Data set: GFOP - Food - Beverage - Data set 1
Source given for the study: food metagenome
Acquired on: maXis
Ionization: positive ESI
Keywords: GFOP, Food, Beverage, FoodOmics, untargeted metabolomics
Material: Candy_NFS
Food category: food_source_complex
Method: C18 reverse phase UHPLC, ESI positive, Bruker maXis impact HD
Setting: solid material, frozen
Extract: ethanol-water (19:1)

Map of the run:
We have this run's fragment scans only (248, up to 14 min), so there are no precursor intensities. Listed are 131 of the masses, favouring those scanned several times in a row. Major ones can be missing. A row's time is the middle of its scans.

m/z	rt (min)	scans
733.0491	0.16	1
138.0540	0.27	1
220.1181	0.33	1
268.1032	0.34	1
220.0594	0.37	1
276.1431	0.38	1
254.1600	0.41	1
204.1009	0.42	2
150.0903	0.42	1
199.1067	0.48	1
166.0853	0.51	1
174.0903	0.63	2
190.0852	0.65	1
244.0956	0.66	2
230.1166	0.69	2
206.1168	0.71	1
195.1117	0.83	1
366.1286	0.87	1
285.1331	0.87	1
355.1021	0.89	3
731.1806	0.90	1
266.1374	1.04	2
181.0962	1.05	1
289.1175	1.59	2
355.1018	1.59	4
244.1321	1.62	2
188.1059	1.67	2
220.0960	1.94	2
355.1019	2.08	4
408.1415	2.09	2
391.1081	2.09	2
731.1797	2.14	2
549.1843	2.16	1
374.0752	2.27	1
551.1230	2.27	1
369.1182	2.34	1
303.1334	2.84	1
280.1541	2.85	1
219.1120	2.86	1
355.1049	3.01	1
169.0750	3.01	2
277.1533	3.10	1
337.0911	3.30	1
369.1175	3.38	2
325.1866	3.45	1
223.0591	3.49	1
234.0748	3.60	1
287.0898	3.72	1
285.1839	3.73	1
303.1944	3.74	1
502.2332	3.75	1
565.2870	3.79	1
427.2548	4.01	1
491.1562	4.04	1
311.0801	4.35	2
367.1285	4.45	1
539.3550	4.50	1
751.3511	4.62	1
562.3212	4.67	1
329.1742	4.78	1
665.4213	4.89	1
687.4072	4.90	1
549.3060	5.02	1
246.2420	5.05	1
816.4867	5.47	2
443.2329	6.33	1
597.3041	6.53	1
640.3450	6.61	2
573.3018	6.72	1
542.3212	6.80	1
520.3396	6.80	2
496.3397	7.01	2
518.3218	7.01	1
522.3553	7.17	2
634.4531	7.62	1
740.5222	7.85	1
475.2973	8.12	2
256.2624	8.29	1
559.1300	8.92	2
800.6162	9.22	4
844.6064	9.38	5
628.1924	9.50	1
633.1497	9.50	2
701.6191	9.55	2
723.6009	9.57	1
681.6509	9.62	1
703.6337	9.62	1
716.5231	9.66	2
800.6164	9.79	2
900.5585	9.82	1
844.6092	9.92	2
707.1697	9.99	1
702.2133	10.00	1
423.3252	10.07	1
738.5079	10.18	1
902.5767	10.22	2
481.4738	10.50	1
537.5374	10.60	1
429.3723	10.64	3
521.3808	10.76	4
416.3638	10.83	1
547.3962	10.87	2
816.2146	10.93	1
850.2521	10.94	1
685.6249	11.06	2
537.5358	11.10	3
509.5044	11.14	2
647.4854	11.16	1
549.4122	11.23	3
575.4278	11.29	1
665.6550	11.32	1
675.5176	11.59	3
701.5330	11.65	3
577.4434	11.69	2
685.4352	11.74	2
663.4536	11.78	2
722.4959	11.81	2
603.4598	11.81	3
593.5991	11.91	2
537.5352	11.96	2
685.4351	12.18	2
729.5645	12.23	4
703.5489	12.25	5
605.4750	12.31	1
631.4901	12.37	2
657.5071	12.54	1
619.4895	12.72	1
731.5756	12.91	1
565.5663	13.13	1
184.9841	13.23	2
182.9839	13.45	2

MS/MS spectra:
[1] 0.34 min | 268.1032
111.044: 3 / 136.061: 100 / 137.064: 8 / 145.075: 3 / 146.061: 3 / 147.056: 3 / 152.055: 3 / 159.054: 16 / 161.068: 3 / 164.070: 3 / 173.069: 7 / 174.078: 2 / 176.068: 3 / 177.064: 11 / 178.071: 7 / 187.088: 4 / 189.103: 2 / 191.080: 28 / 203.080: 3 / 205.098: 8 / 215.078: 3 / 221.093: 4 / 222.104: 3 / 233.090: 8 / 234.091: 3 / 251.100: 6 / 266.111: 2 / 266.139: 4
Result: Mass differences fit C5H8O4 to 136.061. Likely Adenosine, Nc1ncnc2c1ncn2C1OC(CO)C(O)C1O or a close isomer (C10H13N5O4, [M+H]+). (p = 0.85).
Structure candidates for C10H13N5O4 [M+H]+, most likely first:
Adenosine, Nc1ncnc2c1ncn2C1OC(CO)C(O)C1O 48%
2-(6-aminopurin-9-yl)-2-(hydroxymethyl)oxolane-3,4-diol, Nc1ncnc2c1ncn2C1(CO)OCC(O)C1O 4%
none of these 48%

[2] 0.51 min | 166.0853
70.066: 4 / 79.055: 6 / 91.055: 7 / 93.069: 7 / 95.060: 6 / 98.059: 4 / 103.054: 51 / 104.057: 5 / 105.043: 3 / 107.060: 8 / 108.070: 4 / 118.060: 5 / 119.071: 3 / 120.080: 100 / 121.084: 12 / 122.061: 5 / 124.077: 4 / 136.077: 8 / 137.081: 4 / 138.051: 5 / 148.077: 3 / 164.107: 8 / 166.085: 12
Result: C9H11NO2, seen as [M+H]+; assigned to Phenylalanine, NC(Cc1ccccc1)C(=O)O. (p = 0.90). Likely class: Carboxylic acids and derivatives.
Structure candidates for C9H11NO2 [M+H]+, most likely first:
Phenylalanine, NC(Cc1ccccc1)C(=O)O 90%
none of these 10%

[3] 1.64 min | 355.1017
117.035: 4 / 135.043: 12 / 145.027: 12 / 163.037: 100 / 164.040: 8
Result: [M+H]+, C16H18O9, O=C(C=Cc1ccc(O)c(O)c1)OC1CC(O)(C(=O)O)CC(O)C1O, Chlorogenic Acid [level 2] Ambiguous: Cryptochlorogenic acid (O=C(C=Cc1ccc(O)c(O)c1)OC1C(O)CC(O)(C(=O)O)CC1O) fits too. Compound class: Organic oxygen compounds > Organooxygen compounds.

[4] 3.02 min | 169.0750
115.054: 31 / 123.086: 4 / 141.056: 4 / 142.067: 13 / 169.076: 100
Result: Tentatively Norharman, c1ccc2c(c1)[nH]c1cnccc12 (C11H8N2, [M+H]+). (p = 0.57). Likely class: Indoles and derivatives.
Structure candidates for C11H8N2 [M+H]+, most likely first:
Norharman, c1ccc2c(c1)[nH]c1cnccc12 57%
5-Carboline, c1ccc2c(c1)[nH]c1ccncc12 5%
none of these 38%

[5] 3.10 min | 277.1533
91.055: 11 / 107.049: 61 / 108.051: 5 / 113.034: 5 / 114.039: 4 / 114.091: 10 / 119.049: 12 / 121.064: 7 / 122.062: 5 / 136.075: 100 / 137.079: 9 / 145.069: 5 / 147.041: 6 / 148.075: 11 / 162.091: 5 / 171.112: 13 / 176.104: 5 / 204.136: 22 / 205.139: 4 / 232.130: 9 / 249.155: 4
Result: Level 3: C15H20N2O3 | [M+H]+ | Cyclo(Tyr-Leu) or isomer | c1cc(CC2NC(=O)C(CC(C)C)NC2=O)ccc1O. Compound class: Organic acids and derivatives > Carboxylic acids and derivatives.

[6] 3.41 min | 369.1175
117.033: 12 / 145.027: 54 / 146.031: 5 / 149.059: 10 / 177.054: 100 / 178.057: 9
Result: [M+H]+ of C17H20O9: 3-O-Feruloylquinic acid, COc1cc(C=CC(=O)OC2CC(O)(C(=O)O)CC(O)C2O)ccc1O, or an isomer much like it. (p = 0.96). Likely class: Organooxygen compounds.
Structure candidates for C17H20O9 [M+H]+, most likely first:
3-O-Feruloylquinic acid, COc1cc(C=CC(=O)OC2CC(O)(C(=O)O)CC(O)C2O)ccc1O 37%
COc1ccc(C=CC(=O)OC2CC(O)(C(=O)O)CC(O)C2O)cc1O 8%
4-Feruloylquinic acid, COc1cc(C=CC(=O)OC2C(O)CC(O)(C(=O)O)CC2O)ccc1O 4%
none of these 51%

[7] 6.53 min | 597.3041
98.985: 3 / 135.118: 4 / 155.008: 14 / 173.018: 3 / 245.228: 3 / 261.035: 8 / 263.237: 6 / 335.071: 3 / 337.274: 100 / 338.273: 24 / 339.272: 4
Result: A weak lead: LPI 18:2, C27H49O12P, [M+H]+. (p = 0.66)

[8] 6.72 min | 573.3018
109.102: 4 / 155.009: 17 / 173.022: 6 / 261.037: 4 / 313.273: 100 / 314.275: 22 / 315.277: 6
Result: Likely the lipid LPI 16:0 (C25H49O12P, [M+H]+). (p = 0.90)

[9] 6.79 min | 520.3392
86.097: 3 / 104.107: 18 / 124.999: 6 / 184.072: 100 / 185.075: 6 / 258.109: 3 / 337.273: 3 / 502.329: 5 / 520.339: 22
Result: LPC 18:2, C26H50NO7P, [M+H]+; lysophosphatidylcholine by its class-specific fragments.

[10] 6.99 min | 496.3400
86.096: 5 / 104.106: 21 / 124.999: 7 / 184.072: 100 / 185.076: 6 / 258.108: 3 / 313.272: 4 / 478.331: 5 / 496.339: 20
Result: Fragments are those of a lysophosphatidylcholine. Mass fits LPC 16:0, C24H50NO7P, as [M+H]+. Branching and the place of the chain on the backbone are not determined.

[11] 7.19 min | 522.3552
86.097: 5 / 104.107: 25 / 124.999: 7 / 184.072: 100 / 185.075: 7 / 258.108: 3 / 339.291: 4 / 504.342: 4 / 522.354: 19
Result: Level 3: LPC 18:1 | C26H52NO7P | [M+H]+.

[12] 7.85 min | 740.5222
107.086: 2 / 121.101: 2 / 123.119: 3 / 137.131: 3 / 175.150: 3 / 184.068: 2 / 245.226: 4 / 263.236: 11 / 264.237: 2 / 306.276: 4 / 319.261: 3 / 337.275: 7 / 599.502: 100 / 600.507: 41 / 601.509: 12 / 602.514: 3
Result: [M+H]+ of PE 36:4, C41H74NO8P (rule-based lipid annotation).

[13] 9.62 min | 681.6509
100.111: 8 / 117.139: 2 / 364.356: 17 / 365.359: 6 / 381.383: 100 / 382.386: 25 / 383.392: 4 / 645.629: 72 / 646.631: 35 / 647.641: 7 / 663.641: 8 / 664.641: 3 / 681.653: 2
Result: Mass differences fit 2 H2O to 645.629. [M+H]+ of C42H84N2O4; a weak lead is CCCCCCC(O)CCCCCCCCCCC(=O)NCCCCCCNC(=O)CCCCCCCCCCC(O)CCCCCC or something close to it. (p = 0.51) Likely class: Fatty Acyls.

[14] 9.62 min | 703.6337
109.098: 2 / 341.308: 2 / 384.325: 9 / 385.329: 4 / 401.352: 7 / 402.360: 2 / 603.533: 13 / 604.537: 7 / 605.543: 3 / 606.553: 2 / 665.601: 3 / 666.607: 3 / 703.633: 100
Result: Appears at about the same time as scan 13, and the two masses fit one molecule, C42H84N2O4, as [M+H]+ there and [M+Na]+ here. Without that clue: [M+H]+ of C44H82N2O4; a weak lead is CCCCCCCCC=CCCCCCCCC(=O)OCC(CN1CCN(C)CC1)OC(=O)CCCCCCCC=CCCCCCCCC or something close to it. This scan alone may not settle the call. (p = 0.66)

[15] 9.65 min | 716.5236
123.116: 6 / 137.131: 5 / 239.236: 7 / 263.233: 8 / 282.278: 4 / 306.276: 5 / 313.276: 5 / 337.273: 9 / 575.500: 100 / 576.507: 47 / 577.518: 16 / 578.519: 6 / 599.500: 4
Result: [M+H]+ of PE 34:2, C39H74NO8P (rule-based lipid annotation). Only the total of carbons and double bonds is known.

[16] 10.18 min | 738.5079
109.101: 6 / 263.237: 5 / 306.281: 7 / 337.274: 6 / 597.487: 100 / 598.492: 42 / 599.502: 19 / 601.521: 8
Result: Fragments are those of a phosphatidylethanolamine. Mass fits PE 36:5, C41H72NO8P, as [M+H]+. Only the total of carbons and double bonds is known.

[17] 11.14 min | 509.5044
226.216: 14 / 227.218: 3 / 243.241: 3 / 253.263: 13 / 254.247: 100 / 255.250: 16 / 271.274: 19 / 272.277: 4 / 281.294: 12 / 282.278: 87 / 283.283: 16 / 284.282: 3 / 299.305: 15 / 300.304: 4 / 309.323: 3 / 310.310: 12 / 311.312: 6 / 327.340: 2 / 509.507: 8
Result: [M+H]+ of C32H64N2O2; a weak lead is N-[2-(tetradecanoylamino)ethyl]hexadecanamide, CCCCCCCCCCCCCCCC(=O)NCCNC(=O)CCCCCCCCCCCCC or something close to it. (p = 0.50) Likely class: Fatty Acyls.

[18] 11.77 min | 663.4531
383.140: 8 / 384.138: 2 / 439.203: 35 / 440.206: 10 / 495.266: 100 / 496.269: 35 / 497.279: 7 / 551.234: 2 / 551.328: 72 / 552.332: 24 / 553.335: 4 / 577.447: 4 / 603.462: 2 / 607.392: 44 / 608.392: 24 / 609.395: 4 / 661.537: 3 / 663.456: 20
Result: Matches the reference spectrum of Tris(2,4-di-tert-butylphenyl)phosphate. Formula C42H63O4P, ion [M+H]+, structure CC(C)(C)c1ccc(OP(=O)(Oc2ccc(C(C)(C)C)cc2C(C)(C)C)Oc2ccc(C(C)(C)C)cc2C(C)(C)C)c(C(C)(C)C)c1. Belongs to Organic phosphoric acids and derivatives.

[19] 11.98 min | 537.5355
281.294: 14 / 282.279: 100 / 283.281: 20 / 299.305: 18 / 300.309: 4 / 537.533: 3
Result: [M+H]+ of C34H68N2O2; a weak lead is N-[2-(hexadecanoylamino)ethyl]hexadecanamide, CCCCCCCCCCCCCCCC(=O)NCCNC(=O)CCCCCCCCCCCCCCC or something close to it. (p = 0.68) Likely class: Fatty Acyls.

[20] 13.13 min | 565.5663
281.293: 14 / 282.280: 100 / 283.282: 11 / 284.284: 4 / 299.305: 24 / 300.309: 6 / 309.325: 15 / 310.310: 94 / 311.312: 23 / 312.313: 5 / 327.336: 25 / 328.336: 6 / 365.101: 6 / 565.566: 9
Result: [M+H]+ of C36H72N2O2; a weak lead is N-[2-(hexadecanoylamino)ethyl]octadecanamide, CCCCCCCCCCCCCCCCCC(=O)NCCNC(=O)CCCCCCCCCCCCCCC or something close to it. (p = 0.64) Likely class: Fatty Acyls.

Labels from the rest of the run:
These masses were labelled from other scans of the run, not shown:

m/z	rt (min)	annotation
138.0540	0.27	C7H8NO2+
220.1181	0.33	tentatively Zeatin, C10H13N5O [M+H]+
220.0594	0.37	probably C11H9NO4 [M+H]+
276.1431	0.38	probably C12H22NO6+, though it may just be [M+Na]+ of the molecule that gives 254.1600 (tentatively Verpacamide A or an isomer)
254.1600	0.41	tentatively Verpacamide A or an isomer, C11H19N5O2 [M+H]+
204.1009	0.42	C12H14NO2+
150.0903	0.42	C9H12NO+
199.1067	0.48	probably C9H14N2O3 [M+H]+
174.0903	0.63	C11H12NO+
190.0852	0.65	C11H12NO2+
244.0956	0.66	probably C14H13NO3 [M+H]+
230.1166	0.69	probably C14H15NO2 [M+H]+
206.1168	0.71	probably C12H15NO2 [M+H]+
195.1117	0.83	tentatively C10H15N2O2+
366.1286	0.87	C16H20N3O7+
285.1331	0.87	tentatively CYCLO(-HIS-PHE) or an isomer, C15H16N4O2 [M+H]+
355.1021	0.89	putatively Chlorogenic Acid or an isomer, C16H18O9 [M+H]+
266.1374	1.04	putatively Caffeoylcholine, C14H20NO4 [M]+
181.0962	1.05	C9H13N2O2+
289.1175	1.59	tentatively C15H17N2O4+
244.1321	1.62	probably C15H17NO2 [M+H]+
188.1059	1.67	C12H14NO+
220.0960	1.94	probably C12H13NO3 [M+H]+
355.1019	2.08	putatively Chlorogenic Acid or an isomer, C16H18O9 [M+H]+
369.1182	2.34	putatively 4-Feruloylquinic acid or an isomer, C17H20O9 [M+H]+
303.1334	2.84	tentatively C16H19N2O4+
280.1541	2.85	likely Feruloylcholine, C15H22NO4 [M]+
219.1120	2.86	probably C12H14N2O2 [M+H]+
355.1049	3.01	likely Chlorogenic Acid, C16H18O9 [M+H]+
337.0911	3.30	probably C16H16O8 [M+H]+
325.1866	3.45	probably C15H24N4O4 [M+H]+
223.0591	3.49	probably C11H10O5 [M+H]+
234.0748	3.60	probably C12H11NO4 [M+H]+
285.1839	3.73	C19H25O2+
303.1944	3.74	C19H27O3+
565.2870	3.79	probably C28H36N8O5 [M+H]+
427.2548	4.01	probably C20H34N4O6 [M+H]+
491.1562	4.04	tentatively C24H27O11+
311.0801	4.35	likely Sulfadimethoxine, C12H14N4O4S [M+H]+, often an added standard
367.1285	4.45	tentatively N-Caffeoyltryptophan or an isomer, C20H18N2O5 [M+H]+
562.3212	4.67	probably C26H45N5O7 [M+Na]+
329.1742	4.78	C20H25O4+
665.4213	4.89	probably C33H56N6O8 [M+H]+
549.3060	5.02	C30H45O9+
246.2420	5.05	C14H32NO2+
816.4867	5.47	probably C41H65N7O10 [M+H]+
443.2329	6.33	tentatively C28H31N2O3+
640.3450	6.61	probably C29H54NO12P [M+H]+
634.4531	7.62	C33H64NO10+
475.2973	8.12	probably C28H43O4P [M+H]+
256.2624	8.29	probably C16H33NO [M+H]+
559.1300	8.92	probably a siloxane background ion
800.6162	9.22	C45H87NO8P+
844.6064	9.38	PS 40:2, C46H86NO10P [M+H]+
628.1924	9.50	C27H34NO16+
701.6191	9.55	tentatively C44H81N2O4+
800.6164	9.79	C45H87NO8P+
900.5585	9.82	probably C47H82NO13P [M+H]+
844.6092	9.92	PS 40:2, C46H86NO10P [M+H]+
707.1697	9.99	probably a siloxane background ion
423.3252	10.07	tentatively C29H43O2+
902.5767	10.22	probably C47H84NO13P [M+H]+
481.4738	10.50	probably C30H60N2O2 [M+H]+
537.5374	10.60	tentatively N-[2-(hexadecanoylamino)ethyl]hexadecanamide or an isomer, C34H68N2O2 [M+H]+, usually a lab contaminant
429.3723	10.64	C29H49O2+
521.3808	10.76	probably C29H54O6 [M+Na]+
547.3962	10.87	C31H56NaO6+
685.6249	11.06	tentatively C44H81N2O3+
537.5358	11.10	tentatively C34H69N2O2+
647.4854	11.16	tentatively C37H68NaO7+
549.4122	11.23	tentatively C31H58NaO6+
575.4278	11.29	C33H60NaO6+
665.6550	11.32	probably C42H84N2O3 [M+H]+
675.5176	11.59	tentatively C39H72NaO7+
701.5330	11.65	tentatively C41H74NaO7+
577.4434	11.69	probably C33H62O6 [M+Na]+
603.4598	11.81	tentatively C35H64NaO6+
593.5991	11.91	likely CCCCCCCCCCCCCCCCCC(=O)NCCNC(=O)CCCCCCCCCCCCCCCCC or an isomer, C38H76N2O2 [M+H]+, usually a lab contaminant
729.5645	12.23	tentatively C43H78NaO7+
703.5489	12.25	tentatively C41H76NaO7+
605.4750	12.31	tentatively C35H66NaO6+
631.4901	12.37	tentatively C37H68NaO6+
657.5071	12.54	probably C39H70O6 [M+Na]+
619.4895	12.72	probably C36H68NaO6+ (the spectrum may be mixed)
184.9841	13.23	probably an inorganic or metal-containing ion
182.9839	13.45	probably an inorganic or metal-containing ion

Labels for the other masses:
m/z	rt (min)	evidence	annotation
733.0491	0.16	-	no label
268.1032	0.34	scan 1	likely Adenosine or an isomer, C10H13N5O4 [M+H]+
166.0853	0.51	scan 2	Phenylalanine, C9H11NO2 [M+H]+
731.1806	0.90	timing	probably [2M+Na]+ of the molecule that gives 355.1021 (putatively Chlorogenic Acid or an isomer)
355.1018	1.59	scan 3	putatively Chlorogenic Acid or an isomer, C16H18O9 [M+H]+
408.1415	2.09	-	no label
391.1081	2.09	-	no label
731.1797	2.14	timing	probably [2M+Na]+ of the molecule that gives 355.1019 (putatively Chlorogenic Acid or an isomer)
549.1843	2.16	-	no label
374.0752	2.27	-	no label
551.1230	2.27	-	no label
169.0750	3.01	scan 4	tentatively Norharman, C11H8N2 [M+H]+
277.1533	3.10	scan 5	tentatively Cyclo(Tyr-Leu) or an isomer, C15H20N2O3 [M+H]+
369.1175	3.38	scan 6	3-O-Feruloylquinic acid or an isomer, C17H20O9 [M+H]+
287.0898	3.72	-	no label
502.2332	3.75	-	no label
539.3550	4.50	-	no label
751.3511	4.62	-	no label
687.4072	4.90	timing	probably [M+Na]+ of the molecule that gives 665.4213 (C33H56N6O8)
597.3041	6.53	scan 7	tentatively LPI 18:2, C27H49O12P [M+H]+
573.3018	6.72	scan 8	likely LPI 16:0, C25H49O12P [M+H]+
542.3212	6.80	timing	probably [M+Na]+ of the molecule that gives 520.3396 (LPC 18:2)
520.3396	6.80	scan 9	LPC 18:2, C26H50NO7P [M+H]+
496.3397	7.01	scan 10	LPC 16:0, C24H50NO7P [M+H]+
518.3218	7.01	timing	probably [M+Na]+ of the molecule that gives 496.3397 (LPC 16:0)
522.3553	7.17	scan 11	LPC 18:1, C26H52NO7P [M+H]+
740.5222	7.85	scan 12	PE 36:4, C41H74NO8P [M+H]+
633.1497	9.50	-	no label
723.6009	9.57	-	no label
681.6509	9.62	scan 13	tentatively CCCCCCC(O)CCCCCCCCCCC(=O)NCCCCCCNC(=O)CCCCCCCCCCC(O)CCCCCC or an isomer, C42H84N2O4 [M+H]+, usually a lab contaminant
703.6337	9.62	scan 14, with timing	tentatively CCCCCCCCC=CCCCCCCCC(=O)OCC(CN1CCN(C)CC1)OC(=O)CCCCCCCC=CCCCCCCCC or an isomer, C44H82N2O4 [M+H]+, though it may just be [M+Na]+ of the molecule that gives 681.6509 (C42H84N2O4), usually a lab contaminant
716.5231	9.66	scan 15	PE 34:2, C39H74NO8P [M+H]+
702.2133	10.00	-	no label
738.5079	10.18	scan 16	PE 36:5, C41H72NO8P [M+H]+
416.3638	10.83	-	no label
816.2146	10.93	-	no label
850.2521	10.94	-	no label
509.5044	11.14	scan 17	tentatively N-[2-(tetradecanoylamino)ethyl]hexadecanamide or an isomer, C32H64N2O2 [M+H]+, usually a lab contaminant
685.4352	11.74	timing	probably [M+Na]+ of the molecule that gives 663.4536 (putatively Tris(2,4-di-tert-butylphenyl)phosphate), usually a lab contaminant
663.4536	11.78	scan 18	putatively Tris(2,4-di-tert-butylphenyl)phosphate, C42H63O4P [M+H]+, usually a lab contaminant
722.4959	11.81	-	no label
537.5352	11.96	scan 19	tentatively N-[2-(hexadecanoylamino)ethyl]hexadecanamide or an isomer, C34H68N2O2 [M+H]+, usually a lab contaminant
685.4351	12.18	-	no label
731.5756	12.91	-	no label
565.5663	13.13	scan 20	tentatively N-[2-(hexadecanoylamino)ethyl]octadecanamide or an isomer, C36H72N2O2 [M+H]+, usually a lab contaminant

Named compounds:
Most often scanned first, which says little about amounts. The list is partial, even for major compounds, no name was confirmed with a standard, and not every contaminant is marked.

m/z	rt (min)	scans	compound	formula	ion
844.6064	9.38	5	PS 40:2	C46H86NO10P	[M+H]+
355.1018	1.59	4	putatively Chlorogenic Acid or an isomer	C16H18O9	[M+H]+
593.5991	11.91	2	likely CCCCCCCCCCCCCCCCCC(=O)NCCNC(=O)CCCCCCCCCCCCCCCCC or an isomer, usually a lab contaminant	C38H76N2O2	[M+H]+
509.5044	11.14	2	tentatively N-[2-(tetradecanoylamino)ethyl]hexadecanamide or an isomer, usually a lab contaminant	C32H64N2O2	[M+H]+
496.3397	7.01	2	LPC 16:0	C24H50NO7P	[M+H]+
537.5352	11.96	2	tentatively N-[2-(hexadecanoylamino)ethyl]hexadecanamide or an isomer, usually a lab contaminant	C34H68N2O2	[M+H]+
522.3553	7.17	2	LPC 18:1	C26H52NO7P	[M+H]+
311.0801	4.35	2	likely Sulfadimethoxine, often an added standard	C12H14N4O4S	[M+H]+
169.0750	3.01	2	tentatively Norharman	C11H8N2	[M+H]+
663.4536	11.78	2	putatively Tris(2,4-di-tert-butylphenyl)phosphate, usually a lab contaminant	C42H63O4P	[M+H]+
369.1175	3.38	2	3-O-Feruloylquinic acid or an isomer	C17H20O9	[M+H]+
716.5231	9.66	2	PE 34:2	C39H74NO8P	[M+H]+
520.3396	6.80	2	LPC 18:2	C26H50NO7P	[M+H]+
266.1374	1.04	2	putatively Caffeoylcholine	C14H20NO4	[M]+
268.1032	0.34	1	likely Adenosine or an isomer	C10H13N5O4	[M+H]+
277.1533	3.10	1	tentatively Cyclo(Tyr-Leu) or an isomer	C15H20N2O3	[M+H]+
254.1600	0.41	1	tentatively Verpacamide A or an isomer	C11H19N5O2	[M+H]+
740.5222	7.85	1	PE 36:4	C41H74NO8P	[M+H]+
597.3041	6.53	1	tentatively LPI 18:2	C27H49O12P	[M+H]+
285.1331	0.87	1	tentatively CYCLO(-HIS-PHE) or an isomer	C15H16N4O2	[M+H]+
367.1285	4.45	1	tentatively N-Caffeoyltryptophan or an isomer	C20H18N2O5	[M+H]+
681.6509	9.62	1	tentatively CCCCCCC(O)CCCCCCCCCCC(=O)NCCCCCCNC(=O)CCCCCCCCCCC(O)CCCCCC or an isomer, usually a lab contaminant	C42H84N2O4	[M+H]+
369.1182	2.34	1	putatively 4-Feruloylquinic acid or an isomer	C17H20O9	[M+H]+
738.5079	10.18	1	PE 36:5	C41H72NO8P	[M+H]+
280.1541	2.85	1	likely Feruloylcholine	C15H22NO4	[M]+
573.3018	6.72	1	likely LPI 16:0	C25H49O12P	[M+H]+
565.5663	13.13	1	tentatively N-[2-(hexadecanoylamino)ethyl]octadecanamide or an isomer, usually a lab contaminant	C36H72N2O2	[M+H]+
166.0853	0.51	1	Phenylalanine	C9H11NO2	[M+H]+
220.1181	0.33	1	tentatively Zeatin	C10H13N5O	[M+H]+